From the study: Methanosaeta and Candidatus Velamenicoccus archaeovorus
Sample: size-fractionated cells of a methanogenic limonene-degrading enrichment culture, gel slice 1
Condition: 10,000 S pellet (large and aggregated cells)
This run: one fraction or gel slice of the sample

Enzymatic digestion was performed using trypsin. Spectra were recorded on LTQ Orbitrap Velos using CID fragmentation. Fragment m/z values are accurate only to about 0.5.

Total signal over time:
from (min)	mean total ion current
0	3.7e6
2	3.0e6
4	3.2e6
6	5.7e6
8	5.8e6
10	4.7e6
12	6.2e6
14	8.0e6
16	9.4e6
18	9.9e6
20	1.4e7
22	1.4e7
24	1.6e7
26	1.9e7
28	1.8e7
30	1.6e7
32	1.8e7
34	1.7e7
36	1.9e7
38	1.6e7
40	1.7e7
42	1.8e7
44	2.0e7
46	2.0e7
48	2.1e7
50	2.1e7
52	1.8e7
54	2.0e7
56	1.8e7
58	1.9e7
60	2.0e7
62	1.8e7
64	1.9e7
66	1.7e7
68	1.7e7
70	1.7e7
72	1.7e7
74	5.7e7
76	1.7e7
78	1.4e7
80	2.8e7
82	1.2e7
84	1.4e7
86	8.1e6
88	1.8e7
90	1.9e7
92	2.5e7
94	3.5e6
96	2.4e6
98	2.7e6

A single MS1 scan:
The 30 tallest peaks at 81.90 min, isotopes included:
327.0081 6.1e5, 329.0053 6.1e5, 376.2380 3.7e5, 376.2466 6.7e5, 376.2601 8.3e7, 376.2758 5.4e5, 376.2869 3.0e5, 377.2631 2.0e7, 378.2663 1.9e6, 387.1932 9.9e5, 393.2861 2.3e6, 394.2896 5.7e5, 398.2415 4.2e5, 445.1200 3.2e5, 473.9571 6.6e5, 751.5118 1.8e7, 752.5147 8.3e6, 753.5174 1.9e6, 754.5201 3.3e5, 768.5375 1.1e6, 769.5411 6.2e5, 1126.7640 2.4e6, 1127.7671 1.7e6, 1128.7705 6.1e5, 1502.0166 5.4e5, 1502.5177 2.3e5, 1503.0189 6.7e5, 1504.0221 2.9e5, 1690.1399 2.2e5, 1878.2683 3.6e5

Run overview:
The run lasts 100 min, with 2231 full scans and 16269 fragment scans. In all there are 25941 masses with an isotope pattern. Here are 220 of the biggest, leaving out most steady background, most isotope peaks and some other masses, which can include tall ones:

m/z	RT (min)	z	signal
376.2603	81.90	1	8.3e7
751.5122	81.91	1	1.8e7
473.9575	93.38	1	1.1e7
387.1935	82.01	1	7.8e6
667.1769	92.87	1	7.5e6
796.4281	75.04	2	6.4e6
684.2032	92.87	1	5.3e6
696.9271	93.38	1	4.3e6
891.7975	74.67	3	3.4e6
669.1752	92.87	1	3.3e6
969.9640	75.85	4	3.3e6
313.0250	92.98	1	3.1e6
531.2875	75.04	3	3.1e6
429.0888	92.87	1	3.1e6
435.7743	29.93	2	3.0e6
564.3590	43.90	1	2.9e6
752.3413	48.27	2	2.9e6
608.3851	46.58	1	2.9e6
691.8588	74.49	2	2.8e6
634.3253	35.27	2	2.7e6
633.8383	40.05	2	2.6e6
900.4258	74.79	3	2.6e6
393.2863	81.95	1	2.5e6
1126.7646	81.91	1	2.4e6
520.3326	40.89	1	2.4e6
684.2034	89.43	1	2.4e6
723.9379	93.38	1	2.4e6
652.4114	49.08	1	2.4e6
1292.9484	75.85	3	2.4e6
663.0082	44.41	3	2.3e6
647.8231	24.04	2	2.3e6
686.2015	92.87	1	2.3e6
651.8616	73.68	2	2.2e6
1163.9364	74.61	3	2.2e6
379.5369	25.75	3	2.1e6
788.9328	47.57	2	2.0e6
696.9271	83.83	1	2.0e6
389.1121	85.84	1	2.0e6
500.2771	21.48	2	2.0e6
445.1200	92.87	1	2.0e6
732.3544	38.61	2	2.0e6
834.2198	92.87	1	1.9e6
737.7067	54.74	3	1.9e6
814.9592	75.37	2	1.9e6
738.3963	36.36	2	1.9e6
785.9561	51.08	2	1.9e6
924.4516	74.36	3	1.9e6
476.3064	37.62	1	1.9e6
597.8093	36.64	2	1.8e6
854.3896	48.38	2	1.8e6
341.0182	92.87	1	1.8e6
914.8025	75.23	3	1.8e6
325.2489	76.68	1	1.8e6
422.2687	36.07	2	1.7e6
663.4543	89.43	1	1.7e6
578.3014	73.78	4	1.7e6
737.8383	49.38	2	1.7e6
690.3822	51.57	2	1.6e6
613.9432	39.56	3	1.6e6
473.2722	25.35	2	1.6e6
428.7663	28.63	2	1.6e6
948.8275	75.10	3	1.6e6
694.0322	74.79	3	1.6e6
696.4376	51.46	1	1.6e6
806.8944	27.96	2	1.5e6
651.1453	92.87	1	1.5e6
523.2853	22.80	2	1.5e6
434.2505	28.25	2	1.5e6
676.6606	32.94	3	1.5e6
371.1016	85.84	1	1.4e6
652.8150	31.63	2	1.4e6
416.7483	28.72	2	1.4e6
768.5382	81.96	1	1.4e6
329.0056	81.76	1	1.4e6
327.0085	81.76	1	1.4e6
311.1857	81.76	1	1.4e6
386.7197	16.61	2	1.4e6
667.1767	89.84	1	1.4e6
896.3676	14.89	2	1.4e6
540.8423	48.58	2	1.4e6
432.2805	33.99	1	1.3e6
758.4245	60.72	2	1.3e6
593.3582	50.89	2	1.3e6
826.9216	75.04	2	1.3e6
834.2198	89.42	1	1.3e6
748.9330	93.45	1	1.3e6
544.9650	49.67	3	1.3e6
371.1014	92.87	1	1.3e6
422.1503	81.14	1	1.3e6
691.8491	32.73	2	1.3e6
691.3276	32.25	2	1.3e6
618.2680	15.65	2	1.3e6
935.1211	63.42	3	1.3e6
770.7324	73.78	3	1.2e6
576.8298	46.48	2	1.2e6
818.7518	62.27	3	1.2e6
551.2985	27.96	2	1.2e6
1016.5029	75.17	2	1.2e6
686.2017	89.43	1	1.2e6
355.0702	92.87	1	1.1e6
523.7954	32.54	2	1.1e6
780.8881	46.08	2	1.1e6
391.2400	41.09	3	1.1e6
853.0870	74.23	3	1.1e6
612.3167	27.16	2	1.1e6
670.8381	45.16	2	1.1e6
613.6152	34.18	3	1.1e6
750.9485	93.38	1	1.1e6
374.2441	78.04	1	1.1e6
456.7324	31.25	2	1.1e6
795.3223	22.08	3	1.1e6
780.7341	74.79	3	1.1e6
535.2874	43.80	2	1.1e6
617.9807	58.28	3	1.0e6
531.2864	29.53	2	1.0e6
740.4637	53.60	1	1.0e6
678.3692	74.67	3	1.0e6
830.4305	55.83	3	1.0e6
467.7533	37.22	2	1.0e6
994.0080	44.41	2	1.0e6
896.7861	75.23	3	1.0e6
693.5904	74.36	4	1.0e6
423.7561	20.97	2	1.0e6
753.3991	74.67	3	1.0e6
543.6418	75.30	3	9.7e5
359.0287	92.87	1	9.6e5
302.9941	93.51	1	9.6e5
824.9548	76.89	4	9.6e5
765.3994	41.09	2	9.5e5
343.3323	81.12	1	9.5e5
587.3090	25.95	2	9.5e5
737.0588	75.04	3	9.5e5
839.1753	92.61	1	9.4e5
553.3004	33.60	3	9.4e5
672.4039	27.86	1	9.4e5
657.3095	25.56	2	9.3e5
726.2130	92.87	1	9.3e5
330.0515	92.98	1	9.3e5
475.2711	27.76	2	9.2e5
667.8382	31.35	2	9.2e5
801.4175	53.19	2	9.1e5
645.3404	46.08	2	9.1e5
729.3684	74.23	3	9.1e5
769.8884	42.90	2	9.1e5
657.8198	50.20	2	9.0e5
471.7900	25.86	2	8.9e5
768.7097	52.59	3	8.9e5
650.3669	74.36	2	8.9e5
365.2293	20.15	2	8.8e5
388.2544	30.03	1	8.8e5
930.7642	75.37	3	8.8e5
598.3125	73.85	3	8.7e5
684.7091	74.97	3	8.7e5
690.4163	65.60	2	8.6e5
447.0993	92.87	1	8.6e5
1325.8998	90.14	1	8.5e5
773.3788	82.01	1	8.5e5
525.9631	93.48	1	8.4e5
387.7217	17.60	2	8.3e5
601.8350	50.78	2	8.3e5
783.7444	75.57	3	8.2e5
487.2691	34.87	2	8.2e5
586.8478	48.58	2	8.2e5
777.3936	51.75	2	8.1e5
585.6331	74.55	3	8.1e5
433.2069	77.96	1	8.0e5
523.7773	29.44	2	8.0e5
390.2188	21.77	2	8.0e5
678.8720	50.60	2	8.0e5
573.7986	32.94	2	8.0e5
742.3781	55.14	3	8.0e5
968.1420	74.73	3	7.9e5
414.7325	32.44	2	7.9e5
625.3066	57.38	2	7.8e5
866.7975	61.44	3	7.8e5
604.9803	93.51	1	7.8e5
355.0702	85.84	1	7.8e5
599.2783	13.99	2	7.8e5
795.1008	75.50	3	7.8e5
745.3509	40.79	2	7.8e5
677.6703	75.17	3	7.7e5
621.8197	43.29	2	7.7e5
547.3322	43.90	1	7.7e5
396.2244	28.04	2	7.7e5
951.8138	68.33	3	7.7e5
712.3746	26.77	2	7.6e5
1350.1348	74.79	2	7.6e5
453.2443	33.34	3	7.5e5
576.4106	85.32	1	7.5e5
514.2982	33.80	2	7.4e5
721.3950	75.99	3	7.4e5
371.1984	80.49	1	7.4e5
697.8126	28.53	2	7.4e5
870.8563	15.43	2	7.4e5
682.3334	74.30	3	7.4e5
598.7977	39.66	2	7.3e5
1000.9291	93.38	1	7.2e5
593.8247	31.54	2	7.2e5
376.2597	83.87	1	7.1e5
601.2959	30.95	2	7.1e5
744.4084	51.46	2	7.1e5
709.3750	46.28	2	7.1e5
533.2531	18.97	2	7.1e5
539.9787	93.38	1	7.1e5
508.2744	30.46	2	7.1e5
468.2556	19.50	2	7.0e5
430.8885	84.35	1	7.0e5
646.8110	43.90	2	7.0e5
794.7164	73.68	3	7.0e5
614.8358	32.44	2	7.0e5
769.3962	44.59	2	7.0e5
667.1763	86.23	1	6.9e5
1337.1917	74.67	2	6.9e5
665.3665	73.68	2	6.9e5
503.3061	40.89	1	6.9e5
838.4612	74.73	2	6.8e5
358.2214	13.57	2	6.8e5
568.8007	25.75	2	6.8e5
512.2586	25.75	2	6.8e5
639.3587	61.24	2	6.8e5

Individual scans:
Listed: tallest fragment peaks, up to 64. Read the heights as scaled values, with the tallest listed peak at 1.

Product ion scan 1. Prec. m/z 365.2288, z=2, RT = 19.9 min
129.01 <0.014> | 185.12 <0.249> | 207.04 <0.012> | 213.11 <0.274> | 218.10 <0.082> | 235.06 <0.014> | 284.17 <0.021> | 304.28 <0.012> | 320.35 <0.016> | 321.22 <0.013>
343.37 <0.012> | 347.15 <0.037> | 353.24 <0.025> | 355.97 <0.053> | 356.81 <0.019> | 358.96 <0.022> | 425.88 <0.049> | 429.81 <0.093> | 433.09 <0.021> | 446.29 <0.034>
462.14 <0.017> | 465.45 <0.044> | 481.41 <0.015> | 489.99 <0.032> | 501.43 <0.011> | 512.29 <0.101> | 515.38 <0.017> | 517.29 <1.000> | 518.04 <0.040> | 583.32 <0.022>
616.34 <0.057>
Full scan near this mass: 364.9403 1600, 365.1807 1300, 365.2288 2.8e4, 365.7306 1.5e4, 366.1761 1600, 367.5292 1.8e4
Proposed sequence: VIALDAK
Estimated confidence: 45%
Lower-ranked matches: VLAIDAK (prob. 45%)
Explained peaks (top candidate):
218.10: y2
446.29: y4
517.29: y5
213.11: b2
284.17: b3
512.29: b5
583.32: b6
185.12: a2

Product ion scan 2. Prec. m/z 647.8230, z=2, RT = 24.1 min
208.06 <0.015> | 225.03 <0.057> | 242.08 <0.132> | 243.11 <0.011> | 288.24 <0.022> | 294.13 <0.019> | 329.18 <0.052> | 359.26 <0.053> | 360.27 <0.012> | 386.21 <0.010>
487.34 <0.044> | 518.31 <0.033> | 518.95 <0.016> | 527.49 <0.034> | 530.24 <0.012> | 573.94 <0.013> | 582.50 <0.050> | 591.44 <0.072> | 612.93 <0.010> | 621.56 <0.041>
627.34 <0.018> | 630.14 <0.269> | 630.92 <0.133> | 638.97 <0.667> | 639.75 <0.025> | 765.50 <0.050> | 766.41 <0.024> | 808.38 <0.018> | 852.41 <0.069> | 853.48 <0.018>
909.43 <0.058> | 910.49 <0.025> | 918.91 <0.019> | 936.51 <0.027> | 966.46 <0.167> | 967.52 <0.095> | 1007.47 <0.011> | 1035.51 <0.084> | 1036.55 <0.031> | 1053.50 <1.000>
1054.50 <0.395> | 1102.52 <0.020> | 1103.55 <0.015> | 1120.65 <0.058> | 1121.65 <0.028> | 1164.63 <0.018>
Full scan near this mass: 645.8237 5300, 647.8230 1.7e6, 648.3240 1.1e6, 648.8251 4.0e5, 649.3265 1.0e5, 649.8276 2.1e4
Proposed sequence: LQSGGSDYQAIR
Estimated confidence: 99%
Lower-ranked matches: none found
Explained peaks:
288.24: y2
359.26: y3
487.34: y4
765.50: y6
852.41: y7
909.43: y8
966.46: y9
1053.50: y10
527.49: y10 2+
591.44: y11 2+
242.08: b2
329.18: b3
386.21: b4
530.24: b6
808.38: b8
936.51: b9
1007.47: b10
1120.65: b11
1035.51: y10-H2O
518.31: y10-H2O 2+
225.03: b2-NH3
1102.52: b11-H2O
638.97: parent-H2O 2+
360.27: y3 isotope
766.41: y6 isotope
853.48: y7 isotope
910.49: y8 isotope
967.52: y9 isotope
1054.50: y10 isotope
1121.65: b11 isotope

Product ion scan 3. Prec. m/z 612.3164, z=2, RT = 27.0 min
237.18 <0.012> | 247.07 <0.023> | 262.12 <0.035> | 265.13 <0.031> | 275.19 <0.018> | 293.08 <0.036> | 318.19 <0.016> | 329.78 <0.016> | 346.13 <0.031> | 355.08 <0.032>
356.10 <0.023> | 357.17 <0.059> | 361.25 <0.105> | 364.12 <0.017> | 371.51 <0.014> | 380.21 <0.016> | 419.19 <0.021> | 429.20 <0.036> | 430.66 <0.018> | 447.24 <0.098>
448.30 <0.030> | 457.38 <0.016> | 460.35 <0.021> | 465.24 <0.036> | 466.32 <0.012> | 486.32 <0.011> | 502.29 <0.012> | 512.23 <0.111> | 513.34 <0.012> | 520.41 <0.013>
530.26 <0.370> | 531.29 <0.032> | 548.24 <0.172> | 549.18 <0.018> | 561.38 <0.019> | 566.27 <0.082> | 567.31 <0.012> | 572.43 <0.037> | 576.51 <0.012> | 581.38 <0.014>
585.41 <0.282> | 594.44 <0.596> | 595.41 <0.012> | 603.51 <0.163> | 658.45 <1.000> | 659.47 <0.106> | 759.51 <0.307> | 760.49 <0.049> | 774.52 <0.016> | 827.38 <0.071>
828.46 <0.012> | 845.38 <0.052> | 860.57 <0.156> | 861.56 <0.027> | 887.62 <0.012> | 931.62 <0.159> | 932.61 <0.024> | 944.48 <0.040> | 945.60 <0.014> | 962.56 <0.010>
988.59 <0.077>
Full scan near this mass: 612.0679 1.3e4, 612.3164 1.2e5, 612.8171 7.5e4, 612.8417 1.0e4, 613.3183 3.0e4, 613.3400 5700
Proposed sequence: EYATTPTVVSR
Estimated confidence: 99%
Lower-ranked matches: none found
Explained peaks:
262.12: y2
361.25: y3
460.35: y4
658.45: y6
759.51: y7
860.57: y8
931.62: y9
293.08: b2
465.24: b4
566.27: b5
346.13: b3-H2O
447.24: b4-H2O
548.24: b5-H2O
845.38: b8-H2O
944.48: b9-H2O
265.13: a2
603.51: parent-H2O 2+
448.30: b4-H2O isotope
466.32: b4 isotope
549.18: b5-H2O isotope
567.31: b5 isotope
659.47: y6 isotope
760.49: y7 isotope
861.56: y8 isotope
932.61: y9 isotope
945.60: b9-H2O isotope

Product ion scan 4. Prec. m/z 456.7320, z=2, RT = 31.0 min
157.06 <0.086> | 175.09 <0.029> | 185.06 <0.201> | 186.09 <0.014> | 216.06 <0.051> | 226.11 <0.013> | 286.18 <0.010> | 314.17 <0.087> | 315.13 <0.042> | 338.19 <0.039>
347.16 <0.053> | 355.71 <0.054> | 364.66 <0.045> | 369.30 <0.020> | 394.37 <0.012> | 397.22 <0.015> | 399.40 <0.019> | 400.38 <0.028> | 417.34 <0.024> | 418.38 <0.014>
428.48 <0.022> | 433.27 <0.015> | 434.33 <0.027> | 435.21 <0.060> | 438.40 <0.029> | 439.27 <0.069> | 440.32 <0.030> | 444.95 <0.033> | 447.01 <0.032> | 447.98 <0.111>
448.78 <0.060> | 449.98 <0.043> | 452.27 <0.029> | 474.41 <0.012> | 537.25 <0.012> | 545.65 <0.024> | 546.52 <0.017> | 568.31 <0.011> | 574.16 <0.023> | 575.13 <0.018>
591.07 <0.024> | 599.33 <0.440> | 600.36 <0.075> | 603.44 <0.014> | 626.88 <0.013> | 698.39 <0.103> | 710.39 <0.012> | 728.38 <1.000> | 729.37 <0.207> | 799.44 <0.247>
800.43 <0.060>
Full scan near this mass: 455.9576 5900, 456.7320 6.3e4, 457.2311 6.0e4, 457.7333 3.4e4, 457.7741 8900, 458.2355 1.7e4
Proposed sequence: IAEFNYR
Estimated confidence: 99%
Lower-ranked matches: none found
Explained peaks:
175.09: y1
338.19: y2
452.27: y3
599.33: y4
728.38: y5
364.66: y5 2+
799.44: y6
400.38: y6 2+
185.06: b2
314.17: b3
435.21: y3-NH3
157.06: a2 or y1-H2O
447.98: parent-H2O 2+
600.36: y4 isotope
729.37: y5 isotope
800.43: y6 isotope

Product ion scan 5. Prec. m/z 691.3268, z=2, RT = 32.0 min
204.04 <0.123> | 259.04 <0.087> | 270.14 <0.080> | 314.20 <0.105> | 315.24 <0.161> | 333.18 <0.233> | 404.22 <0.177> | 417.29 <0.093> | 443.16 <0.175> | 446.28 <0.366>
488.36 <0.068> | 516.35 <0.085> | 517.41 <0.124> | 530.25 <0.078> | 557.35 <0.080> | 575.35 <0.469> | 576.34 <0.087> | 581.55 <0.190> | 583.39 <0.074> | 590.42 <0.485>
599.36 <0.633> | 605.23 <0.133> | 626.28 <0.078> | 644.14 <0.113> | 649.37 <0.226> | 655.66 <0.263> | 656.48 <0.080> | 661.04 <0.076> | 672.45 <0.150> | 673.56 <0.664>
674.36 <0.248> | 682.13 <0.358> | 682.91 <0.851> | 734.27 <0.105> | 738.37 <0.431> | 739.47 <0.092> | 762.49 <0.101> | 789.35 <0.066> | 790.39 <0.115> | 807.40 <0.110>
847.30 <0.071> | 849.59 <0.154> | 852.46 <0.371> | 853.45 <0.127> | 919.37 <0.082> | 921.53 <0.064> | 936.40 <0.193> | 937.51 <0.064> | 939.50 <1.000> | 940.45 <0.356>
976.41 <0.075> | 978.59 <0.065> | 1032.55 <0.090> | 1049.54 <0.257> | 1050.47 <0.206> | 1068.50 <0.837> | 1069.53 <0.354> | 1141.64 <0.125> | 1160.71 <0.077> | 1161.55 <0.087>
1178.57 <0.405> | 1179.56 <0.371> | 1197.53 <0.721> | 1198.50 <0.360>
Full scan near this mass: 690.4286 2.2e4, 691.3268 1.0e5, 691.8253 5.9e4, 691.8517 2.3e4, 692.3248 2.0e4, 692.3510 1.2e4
Proposed sequence: ALEESNYELEGK
Estimated confidence: 99%
Lower-ranked matches: none found
Explained peaks:
204.04: y2
333.18: y3
446.28: y4
575.35: y5
738.37: y6
852.46: y7
939.50: y8
1068.50: y9
1197.53: y10
599.36: y10 2+
314.20: b3
443.16: b4
530.25: b5
807.40: b7
936.40: b8
1049.54: b9
1178.57: b10
315.24: y3-H2O
557.35: y5-H2O
921.53: y8-H2O
626.28: b6-H2O
789.35: b7-H2O
790.39: b7-NH3
919.37: b8-NH3
1032.55: b9-NH3
1160.71: b10-H2O
1161.55: b10-NH3
682.13: parent-H2O 2+
576.34: y5 isotope
739.47: y6 isotope
853.45: y7 isotope
937.51: b8 isotope
940.45: y8 isotope
1069.53: y9 isotope
1179.56: b10 isotope
1198.50: y10 isotope

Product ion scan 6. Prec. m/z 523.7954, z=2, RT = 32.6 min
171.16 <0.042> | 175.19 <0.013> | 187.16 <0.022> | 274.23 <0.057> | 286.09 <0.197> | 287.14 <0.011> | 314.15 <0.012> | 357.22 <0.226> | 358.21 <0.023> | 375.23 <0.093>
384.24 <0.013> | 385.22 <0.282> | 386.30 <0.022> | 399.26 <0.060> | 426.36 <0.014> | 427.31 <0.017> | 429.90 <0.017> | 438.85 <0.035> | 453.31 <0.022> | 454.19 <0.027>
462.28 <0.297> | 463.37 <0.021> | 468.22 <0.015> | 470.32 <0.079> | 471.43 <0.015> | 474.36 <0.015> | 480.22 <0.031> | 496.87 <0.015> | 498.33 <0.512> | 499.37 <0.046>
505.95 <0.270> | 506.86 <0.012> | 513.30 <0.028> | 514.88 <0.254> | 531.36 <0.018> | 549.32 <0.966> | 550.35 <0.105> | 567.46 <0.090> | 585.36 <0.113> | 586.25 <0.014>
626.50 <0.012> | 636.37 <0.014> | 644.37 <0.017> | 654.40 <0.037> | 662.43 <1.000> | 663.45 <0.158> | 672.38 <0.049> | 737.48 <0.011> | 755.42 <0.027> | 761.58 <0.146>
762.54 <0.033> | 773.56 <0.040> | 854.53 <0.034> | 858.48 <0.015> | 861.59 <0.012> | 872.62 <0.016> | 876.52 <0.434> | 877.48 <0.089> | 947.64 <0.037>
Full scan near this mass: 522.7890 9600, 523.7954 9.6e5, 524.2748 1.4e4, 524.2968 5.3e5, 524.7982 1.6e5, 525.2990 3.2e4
Proposed sequence: VADVLSSTVR
Estimated confidence: 99%
Lower-ranked matches: none found
Explained peaks:
175.19: y1
274.23: y2
375.23: y3
462.28: y4
549.32: y5
662.43: y6
761.58: y7
876.52: y8
438.85: y8 2+
947.64: y9
171.16: b2
286.09: b3
385.22: b4
498.33: b5
585.36: b6
672.38: b7
773.56: b8
480.22: b5-H2O
567.46: b6-H2O
654.40: b7-H2O
755.42: b8-H2O
854.53: b9-H2O
470.32: a5
357.22: a4 or y3-H2O
514.88: parent-H2O 2+
386.30: b4 isotope
463.37: y4 isotope
499.37: b5 isotope
550.35: y5 isotope
586.25: b6 isotope
663.45: y6 isotope
762.54: y7 isotope
877.48: y8 isotope

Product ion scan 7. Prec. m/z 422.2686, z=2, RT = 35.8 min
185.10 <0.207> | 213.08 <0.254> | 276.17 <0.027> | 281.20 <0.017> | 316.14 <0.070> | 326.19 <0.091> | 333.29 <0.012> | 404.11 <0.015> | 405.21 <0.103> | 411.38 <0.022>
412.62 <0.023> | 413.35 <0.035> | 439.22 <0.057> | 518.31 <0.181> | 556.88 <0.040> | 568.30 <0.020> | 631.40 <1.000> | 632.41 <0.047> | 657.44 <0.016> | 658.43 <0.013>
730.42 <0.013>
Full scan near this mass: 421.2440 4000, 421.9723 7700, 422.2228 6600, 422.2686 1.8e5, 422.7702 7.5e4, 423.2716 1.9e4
Proposed sequence: LVLIETR
Estimated confidence: 99%
Lower-ranked matches: none found
Explained peaks:
276.17: y2
405.21: y3
518.31: y4
631.40: y5
316.14: y5 2+
213.08: b2
326.19: b3
439.22: b4
568.30: b5
185.10: a2
411.38: a4
413.35: parent-H2O 2+
632.41: y5 isotope

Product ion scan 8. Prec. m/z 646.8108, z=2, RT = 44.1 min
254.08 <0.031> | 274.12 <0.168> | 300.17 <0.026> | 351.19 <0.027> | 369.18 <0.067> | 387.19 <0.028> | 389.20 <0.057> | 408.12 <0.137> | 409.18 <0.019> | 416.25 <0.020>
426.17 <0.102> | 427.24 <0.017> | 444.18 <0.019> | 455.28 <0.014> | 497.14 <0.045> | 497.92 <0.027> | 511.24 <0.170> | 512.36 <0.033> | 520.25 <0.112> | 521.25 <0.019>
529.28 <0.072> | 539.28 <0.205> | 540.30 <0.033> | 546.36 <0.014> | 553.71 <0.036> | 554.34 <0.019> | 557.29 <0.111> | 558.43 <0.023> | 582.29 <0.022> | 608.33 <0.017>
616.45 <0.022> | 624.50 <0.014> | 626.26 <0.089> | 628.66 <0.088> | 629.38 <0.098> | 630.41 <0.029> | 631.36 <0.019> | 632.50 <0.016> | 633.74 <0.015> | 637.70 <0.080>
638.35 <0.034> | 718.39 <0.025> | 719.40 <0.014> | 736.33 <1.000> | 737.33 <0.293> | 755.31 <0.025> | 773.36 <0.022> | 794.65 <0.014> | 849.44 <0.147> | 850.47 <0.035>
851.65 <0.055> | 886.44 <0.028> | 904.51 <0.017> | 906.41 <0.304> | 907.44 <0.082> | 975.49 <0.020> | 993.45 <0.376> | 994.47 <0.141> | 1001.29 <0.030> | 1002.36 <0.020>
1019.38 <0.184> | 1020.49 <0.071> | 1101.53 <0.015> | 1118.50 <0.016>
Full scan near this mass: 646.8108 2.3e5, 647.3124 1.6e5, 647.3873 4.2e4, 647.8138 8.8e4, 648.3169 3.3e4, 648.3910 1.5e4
Proposed sequence: EGISGISEMDVR
Estimated confidence: 99%
Lower-ranked matches: none found
Explained peaks:
274.12: y2
389.20: y3
520.25: y4
736.33: y6
849.44: y7
906.41: y8
993.45: y9
497.14: y9 2+
553.71: y10 2+
582.29: y11 2+
300.17: b3
387.19: b4
557.29: b6
773.36: b8
1019.38: b10
1118.50: b11
718.39: y6-H2O
369.18: b4-H2O
426.17: b5-H2O
539.28: b6-H2O
626.26: b7-H2O
755.31: b8-H2O
886.44: b9-H2O
416.25: a5
529.28: a6
637.70: parent-H2O 2+
427.24: b5-H2O isotope
521.25: y4 isotope
558.43: b6 isotope
719.40: y6-H2O isotope
737.33: y6 isotope
850.47: y7 isotope
907.44: y8 isotope
994.47: y9 isotope
1020.49: b10 isotope

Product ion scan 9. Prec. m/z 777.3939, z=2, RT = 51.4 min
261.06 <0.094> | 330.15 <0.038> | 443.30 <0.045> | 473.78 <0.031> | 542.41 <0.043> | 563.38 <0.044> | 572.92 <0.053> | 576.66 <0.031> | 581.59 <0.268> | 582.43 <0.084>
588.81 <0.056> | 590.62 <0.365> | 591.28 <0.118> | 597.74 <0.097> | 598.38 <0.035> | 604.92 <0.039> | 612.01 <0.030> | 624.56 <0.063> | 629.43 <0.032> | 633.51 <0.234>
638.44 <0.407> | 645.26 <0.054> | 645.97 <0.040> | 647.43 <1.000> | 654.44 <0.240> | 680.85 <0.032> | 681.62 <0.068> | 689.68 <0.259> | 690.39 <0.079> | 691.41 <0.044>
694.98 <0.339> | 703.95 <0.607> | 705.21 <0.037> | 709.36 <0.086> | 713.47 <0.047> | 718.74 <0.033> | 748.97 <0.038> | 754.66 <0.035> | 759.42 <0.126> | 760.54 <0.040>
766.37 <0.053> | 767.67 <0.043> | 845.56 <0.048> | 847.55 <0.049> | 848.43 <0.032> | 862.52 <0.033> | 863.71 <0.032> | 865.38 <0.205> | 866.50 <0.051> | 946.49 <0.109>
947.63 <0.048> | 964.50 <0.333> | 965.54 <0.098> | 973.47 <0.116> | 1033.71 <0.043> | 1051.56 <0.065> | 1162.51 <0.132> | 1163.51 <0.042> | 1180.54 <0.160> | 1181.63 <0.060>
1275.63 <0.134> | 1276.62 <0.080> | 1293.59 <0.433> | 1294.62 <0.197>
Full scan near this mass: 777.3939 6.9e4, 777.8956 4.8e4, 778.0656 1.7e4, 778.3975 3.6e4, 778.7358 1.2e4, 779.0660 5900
Proposed sequence: EGGHTVGAGVVSEIIE
Estimated confidence: 99%
Lower-ranked matches: none found
Explained peaks:
261.06: y2
689.68: y6
845.56: y8
973.47: y10
638.44: b7
709.36: b8
766.37: b9
865.38: b10
964.50: b11
1051.56: b12
1180.54: b13
1293.59: b14
647.43: b14 2+
563.38: b6-H2O
847.55: b10-H2O
946.49: b11-H2O
1162.51: b13-H2O
1275.63: b14-H2O
694.98: b15-H2O 2+
590.62: y5 or b13 2+
703.95: b15 2+ or y15-H2O 2+
848.43: b10-H2O isotope
866.50: b10 isotope
947.63: b11-H2O isotope
965.54: b11 isotope
1163.51: b13-H2O isotope
1181.63: b13 isotope
1276.62: b14-H2O isotope
1294.62: b14 isotope

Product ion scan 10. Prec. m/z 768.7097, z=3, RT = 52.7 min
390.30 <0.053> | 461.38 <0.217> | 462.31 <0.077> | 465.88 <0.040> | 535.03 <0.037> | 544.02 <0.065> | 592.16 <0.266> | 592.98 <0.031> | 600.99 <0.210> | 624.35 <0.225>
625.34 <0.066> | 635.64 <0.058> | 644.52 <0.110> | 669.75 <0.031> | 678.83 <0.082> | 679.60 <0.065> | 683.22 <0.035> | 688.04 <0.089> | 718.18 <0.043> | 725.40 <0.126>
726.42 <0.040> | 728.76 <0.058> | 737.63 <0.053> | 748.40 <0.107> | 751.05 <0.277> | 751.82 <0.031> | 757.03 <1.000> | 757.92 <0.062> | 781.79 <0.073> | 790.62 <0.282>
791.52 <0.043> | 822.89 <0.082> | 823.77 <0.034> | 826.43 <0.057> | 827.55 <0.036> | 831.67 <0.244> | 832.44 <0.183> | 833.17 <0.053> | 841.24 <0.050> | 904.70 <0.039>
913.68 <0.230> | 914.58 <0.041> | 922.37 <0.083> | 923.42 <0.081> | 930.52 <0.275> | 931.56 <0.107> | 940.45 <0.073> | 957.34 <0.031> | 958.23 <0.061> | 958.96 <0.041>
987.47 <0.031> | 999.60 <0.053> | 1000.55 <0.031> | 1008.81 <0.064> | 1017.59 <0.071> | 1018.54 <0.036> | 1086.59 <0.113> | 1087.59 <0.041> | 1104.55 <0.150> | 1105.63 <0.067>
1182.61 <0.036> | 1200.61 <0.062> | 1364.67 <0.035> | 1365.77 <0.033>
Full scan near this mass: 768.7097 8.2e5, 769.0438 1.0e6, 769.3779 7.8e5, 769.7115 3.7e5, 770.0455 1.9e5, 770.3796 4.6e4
Proposed sequence: YPLSQELVSSPYNTTYATNR
Estimated confidence: 99%
Lower-ranked matches: none found
Explained peaks:
390.30: y3
461.38: y4
624.35: y5
725.40: y6
826.43: y7
940.45: y8
1200.61: y10
600.99: y10 2+
644.52: y11 2+
688.04: y12 2+
737.63: y13 2+
930.52: b8
1017.59: b9
1104.55: b10
1364.67: b12
790.62: b14 2+
1182.61: y10-H2O
678.83: y12-H2O 2+
913.68: b16-H2O 2+ or y16-H2O 2+
922.37: y16 2+ or b16 2+
1086.59: b10-H2O or y9-NH3
462.31: y4 isotope
625.34: y5 isotope
726.42: y6 isotope
827.55: y7 isotope
931.56: b8 isotope
1018.54: b9 isotope
1105.63: b10 isotope
1365.77: b12 isotope

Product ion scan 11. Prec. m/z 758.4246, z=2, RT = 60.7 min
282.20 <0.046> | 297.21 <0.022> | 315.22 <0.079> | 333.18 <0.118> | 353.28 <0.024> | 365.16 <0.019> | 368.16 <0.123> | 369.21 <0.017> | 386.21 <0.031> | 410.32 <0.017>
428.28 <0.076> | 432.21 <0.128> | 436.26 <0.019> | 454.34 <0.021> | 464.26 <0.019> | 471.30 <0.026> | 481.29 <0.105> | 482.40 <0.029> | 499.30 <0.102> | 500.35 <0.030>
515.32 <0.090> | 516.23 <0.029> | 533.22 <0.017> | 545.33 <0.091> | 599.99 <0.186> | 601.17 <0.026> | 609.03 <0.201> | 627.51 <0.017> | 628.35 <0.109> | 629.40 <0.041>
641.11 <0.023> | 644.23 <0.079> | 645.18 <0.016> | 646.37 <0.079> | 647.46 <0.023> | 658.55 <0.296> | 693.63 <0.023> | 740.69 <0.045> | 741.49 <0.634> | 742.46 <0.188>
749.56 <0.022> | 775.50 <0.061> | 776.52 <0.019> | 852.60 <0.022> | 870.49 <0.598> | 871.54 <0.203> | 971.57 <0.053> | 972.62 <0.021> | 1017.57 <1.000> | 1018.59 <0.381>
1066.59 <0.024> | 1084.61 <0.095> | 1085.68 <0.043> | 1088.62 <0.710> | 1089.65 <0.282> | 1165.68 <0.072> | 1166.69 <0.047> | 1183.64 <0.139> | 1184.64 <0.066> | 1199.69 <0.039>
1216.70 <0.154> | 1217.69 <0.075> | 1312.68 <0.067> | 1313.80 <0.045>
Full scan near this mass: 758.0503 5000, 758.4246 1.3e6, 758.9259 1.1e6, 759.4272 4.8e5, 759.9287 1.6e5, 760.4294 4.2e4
Proposed sequence: LSVQAFEPVLVEGK
Estimated confidence: 99%
Lower-ranked matches: none found
Explained peaks:
333.18: y3
432.21: y4
545.33: y5
741.49: y7
870.49: y8
1017.57: y9
1088.62: y10
1216.70: y11
609.03: y11 2+
658.55: y12 2+
428.28: b4
499.30: b5
646.37: b6
775.50: b7
971.57: b9
1084.61: b10
1183.64: b11
1312.68: b12
315.22: y3-H2O
852.60: y8-H2O
1199.69: y11-NH3
599.99: y11-H2O 2+
282.20: b3-H2O
410.32: b4-H2O
481.29: b5-H2O
628.35: b6-H2O
1066.59: b10-H2O
1165.68: b11-H2O
471.30: a5
749.56: parent-H2O 2+
500.35: b5 isotope
647.46: b6 isotope
742.46: y7 isotope
776.52: b7 isotope
871.54: y8 isotope
972.62: b9 isotope
1018.59: y9 isotope
1085.68: b10 isotope
1089.65: y10 isotope
1184.64: b11 isotope
1217.69: y11 isotope
1313.80: b12 isotope

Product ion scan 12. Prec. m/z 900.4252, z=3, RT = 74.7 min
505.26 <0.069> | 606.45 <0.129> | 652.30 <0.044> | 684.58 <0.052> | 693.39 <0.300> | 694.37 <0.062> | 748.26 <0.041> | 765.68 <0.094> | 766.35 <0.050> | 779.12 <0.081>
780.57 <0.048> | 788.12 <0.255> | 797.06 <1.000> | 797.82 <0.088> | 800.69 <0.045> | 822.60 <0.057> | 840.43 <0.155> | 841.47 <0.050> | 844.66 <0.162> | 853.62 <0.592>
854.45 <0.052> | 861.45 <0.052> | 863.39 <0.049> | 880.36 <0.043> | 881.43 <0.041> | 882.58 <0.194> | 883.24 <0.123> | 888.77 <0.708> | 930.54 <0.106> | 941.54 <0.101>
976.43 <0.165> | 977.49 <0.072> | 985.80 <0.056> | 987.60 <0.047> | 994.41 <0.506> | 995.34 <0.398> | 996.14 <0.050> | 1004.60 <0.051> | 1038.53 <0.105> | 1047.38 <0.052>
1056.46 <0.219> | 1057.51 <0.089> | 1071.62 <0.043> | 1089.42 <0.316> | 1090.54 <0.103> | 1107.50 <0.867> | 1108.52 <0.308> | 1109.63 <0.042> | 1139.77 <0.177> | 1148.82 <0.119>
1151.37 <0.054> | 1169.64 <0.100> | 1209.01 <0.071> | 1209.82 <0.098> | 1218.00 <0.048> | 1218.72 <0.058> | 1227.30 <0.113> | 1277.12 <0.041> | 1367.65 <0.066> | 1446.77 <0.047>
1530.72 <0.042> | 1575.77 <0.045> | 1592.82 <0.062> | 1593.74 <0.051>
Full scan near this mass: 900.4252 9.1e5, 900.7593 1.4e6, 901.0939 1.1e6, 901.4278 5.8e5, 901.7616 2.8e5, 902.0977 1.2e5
Proposed sequence: FVDSDDTTLLPYYLDTFSTTEQK
Estimated confidence: 99%
Lower-ranked matches: none found
Explained peaks:
505.26: y4
606.45: y5
693.39: y6
840.43: y7
941.54: y8
1056.46: y9
1169.64: y10
1592.82: y13
797.06: y13 2+
853.62: y14 2+
1227.30: y21 2+
881.43: b8
994.41: b9
1107.50: b10
1367.65: b12
684.58: b12 2+
1530.72: b13
930.54: b16 2+
1148.82: b20 2+
1575.77: y13-NH3
788.12: y13-H2O 2+
844.66: y14-H2O 2+
863.39: b8-H2O
976.43: b9-H2O
1139.77: b20-H2O 2+
1038.53: y9-H2O or b18-H2O 2+
694.37: y6 isotope
841.47: y7 isotope
977.49: b9-H2O isotope
995.34: b9 isotope
1057.51: y9 isotope
1108.52: b10 isotope
1593.74: y13 isotope

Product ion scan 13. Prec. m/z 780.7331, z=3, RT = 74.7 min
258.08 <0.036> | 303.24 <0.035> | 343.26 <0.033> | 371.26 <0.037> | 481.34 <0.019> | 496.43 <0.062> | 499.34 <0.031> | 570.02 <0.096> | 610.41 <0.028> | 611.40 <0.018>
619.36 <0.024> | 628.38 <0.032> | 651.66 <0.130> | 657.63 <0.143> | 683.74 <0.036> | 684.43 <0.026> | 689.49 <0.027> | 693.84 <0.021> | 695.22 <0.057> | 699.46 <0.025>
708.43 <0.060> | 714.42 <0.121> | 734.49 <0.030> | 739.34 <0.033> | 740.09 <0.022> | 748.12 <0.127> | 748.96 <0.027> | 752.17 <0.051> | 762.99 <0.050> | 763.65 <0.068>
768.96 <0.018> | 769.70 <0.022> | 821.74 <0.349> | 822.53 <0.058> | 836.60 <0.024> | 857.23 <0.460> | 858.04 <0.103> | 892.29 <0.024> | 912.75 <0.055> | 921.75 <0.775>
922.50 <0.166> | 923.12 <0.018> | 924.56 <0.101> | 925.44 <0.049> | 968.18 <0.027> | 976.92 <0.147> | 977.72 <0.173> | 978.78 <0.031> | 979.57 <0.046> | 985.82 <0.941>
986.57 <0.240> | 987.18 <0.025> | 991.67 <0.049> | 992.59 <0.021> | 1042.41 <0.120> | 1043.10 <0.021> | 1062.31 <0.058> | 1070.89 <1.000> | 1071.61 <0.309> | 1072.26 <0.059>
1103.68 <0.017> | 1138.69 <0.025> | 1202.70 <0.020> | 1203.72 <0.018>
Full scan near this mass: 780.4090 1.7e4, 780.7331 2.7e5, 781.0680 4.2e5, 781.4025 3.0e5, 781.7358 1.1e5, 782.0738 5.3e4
Proposed sequence: SLGLQEAFQEVFPIESFDKR
Estimated confidence: 99%
Lower-ranked matches: none found
Explained peaks:
303.24: y2
991.67: y8
496.43: y8 2+
1138.69: y9
570.02: y9 2+
619.36: y10 2+
748.12: y12 2+
821.74: y13 2+
857.23: y14 2+
921.75: y15 2+
985.82: y16 2+
657.63: y16 3+
1042.41: y17 2+
1070.89: y18 2+
714.42: y18 3+
258.08: b3
371.26: b4
499.34: b5
628.38: b6
699.46: b7
1103.68: b10
1202.70: b11
651.66: y16-H2O 3+ or y16-NH3 3+
976.92: y16-H2O 2+ or y16-NH3 2+
992.59: y8 isotope
1203.72: b11 isotope

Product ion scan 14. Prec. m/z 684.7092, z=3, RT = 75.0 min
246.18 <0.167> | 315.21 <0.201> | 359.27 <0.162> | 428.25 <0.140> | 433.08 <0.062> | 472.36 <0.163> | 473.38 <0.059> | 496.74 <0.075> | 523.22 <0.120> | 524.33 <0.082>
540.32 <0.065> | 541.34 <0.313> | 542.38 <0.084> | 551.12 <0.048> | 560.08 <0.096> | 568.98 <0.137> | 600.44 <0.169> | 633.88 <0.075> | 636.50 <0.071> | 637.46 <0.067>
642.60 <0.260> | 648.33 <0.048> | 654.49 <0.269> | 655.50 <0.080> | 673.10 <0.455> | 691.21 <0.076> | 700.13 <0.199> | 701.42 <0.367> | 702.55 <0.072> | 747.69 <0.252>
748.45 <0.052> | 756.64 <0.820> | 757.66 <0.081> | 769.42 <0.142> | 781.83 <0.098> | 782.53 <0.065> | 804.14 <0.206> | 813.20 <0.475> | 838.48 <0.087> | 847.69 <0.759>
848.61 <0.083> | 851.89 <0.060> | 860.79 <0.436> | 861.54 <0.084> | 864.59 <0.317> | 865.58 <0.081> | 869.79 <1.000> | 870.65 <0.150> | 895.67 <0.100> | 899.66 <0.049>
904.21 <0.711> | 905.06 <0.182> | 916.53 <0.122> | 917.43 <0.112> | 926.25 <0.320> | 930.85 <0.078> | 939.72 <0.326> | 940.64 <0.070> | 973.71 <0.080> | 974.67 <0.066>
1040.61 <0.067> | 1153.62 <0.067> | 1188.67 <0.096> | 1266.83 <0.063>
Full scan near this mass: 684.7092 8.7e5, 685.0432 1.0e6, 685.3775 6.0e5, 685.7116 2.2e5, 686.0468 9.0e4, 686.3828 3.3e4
Proposed sequence: NSILILDFGSQYTQLIAR
Estimated confidence: 99%
Lower-ranked matches: none found
Explained peaks:
246.18: y2
359.27: y3
472.36: y4
600.44: y5
701.42: y6
864.59: y7
496.74: y8 2+
540.32: y9 2+
568.98: y10 2+
642.60: y11 2+
700.13: y12 2+
756.64: y13 2+
813.20: y14 2+
869.79: y15 2+
926.25: y16 2+
315.21: b3
428.25: b4
541.34: b5
654.49: b6
769.42: b7
916.53: b8
973.71: b9
1188.67: b11
847.69: b15 2+
904.21: b16 2+
939.72: b17 2+
560.08: y10-H2O 2+
804.14: y14-H2O 2+
636.50: b6-H2O
781.83: b14-H2O 2+
838.48: b15-H2O 2+
473.38: y4 isotope
542.38: b5 isotope
655.50: b6 isotope
702.55: y6 isotope
865.58: y7 isotope

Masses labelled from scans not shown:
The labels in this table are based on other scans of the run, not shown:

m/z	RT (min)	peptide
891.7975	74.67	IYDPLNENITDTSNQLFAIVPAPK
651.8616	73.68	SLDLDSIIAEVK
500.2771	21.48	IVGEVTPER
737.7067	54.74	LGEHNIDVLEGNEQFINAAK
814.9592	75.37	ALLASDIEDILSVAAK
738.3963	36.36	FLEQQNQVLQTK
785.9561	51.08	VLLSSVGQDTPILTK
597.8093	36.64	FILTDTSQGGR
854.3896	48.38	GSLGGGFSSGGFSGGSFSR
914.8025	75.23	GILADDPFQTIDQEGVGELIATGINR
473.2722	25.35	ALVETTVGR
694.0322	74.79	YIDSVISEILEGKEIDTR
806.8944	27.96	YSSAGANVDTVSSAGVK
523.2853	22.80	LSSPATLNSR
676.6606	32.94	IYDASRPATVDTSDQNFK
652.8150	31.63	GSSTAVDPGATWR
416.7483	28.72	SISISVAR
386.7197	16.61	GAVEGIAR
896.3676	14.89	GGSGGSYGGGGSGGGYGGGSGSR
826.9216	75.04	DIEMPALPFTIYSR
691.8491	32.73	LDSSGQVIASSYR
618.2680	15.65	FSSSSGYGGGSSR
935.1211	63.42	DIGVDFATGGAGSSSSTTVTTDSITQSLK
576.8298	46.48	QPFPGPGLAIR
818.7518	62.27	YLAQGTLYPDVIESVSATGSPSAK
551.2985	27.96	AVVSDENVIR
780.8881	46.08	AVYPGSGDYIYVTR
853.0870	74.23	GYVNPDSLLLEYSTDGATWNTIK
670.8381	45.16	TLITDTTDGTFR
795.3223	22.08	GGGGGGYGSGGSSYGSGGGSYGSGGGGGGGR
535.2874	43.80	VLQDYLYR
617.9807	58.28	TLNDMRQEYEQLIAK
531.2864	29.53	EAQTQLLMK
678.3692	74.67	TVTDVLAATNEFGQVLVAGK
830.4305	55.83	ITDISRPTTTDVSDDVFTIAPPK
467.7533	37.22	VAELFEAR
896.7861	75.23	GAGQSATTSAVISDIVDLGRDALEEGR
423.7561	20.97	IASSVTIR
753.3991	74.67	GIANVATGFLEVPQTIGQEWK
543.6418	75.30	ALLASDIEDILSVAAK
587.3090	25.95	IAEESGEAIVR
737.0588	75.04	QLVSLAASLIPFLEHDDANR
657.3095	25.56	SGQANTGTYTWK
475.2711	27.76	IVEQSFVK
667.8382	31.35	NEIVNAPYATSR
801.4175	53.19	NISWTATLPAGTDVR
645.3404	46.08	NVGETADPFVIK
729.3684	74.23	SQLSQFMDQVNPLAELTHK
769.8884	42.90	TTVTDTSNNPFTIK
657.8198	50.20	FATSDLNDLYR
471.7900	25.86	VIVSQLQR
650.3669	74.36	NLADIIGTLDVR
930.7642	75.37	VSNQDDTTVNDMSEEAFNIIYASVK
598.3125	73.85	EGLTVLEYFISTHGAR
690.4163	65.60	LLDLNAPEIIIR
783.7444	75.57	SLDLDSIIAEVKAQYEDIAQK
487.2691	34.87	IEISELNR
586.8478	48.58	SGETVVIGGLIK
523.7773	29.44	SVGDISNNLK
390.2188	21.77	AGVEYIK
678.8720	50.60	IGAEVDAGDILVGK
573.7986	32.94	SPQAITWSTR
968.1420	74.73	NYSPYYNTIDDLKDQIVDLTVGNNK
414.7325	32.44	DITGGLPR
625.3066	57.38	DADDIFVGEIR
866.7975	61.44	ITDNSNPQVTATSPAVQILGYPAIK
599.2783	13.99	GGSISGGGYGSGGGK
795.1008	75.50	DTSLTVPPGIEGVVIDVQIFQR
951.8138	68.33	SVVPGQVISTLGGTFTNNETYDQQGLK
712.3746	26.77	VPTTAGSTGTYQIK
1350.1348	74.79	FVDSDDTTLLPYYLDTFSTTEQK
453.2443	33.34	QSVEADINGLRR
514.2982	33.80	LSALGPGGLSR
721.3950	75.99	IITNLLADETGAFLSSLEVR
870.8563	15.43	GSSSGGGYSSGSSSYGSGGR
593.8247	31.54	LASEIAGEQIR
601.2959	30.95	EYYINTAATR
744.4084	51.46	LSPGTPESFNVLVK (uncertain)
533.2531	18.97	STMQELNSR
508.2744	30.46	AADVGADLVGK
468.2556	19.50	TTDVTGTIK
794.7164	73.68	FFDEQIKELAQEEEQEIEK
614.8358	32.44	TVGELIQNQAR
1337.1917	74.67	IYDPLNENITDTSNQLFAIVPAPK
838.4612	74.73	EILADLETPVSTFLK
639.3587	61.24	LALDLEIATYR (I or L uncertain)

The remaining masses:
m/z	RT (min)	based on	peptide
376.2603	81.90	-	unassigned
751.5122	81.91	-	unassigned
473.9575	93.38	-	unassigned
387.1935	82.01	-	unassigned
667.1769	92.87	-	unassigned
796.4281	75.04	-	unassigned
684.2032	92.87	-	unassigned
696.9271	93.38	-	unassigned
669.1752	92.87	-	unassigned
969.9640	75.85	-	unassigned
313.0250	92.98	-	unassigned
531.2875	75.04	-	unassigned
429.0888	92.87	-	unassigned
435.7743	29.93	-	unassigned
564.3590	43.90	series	likely an ethoxylated polymer, in a series with steps of C2H4O
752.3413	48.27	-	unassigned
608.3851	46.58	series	likely an ethoxylated polymer, in a series with steps of C2H4O
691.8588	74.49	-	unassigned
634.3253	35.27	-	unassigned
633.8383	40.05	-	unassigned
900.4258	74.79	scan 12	FVDSDDTTLLPYYLDTFSTTEQK
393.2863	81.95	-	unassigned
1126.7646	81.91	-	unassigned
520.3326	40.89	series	likely an ethoxylated polymer, in a series with steps of C2H4O
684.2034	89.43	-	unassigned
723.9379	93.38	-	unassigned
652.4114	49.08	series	likely an ethoxylated polymer, in a series with steps of C2H4O
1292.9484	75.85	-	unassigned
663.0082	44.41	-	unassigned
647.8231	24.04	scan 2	LQSGGSDYQAIR
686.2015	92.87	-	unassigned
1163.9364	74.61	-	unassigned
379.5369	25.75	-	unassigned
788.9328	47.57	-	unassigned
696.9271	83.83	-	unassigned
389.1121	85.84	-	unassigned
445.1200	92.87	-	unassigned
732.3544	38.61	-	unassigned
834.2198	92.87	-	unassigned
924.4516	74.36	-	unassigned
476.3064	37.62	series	likely an ethoxylated polymer, in a series with steps of C2H4O
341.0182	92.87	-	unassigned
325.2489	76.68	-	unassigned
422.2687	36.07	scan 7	LVLIETR
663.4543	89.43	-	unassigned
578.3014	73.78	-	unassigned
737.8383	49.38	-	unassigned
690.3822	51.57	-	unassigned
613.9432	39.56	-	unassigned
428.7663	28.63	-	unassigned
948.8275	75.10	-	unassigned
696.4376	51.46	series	likely an ethoxylated polymer, in a series with steps of C2H4O
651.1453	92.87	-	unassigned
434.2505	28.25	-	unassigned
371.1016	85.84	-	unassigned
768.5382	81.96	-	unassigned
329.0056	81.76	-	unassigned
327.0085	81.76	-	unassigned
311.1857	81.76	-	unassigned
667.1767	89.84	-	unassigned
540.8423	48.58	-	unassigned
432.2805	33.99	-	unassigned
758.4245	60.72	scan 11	LSVQAFEPVLVEGK
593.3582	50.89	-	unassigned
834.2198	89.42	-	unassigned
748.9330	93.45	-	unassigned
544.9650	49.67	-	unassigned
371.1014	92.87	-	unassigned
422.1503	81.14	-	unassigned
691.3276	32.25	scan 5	ALEESNYELEGK
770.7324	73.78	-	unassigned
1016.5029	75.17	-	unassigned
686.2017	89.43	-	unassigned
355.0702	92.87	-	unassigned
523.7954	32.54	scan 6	VADVLSSTVR
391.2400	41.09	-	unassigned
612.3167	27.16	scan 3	EYATTPTVVSR
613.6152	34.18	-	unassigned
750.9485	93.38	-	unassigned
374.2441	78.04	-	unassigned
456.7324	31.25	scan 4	IAEFNYR
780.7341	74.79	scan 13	SLGLQEAFQEVFPIESFDKR
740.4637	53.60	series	likely an ethoxylated polymer, in a series with steps of C2H4O
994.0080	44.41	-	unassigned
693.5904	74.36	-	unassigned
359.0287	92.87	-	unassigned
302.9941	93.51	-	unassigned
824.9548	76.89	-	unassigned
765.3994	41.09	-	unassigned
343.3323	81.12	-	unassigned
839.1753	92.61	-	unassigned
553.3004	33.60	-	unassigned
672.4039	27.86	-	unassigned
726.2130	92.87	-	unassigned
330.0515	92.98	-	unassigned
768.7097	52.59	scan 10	YPLSQELVSSPYNTTYATNR
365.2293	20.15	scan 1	VIALDAK (I or L uncertain)
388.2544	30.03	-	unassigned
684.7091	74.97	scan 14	NSILILDFGSQYTQLIAR
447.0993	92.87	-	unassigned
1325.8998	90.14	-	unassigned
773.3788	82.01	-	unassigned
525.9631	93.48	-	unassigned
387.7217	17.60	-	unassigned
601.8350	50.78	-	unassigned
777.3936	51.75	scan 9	EGGHTVGAGVVSEIIE
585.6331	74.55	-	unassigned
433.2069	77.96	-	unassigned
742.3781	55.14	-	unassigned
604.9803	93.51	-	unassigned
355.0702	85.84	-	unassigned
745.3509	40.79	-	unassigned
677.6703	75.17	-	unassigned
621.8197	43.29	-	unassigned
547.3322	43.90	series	likely an ethoxylated polymer, in a series with steps of C2H4O
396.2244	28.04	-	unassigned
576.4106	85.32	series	likely an ethoxylated polymer, in a series with steps of C2H4O
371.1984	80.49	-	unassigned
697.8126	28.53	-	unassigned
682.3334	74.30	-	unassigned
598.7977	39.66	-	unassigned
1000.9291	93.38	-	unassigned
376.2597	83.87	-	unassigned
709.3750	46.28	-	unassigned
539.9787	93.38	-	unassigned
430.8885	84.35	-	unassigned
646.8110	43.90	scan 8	EGISGISEMDVR
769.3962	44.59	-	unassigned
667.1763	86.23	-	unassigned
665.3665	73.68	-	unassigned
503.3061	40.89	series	likely an ethoxylated polymer, in a series with steps of C2H4O
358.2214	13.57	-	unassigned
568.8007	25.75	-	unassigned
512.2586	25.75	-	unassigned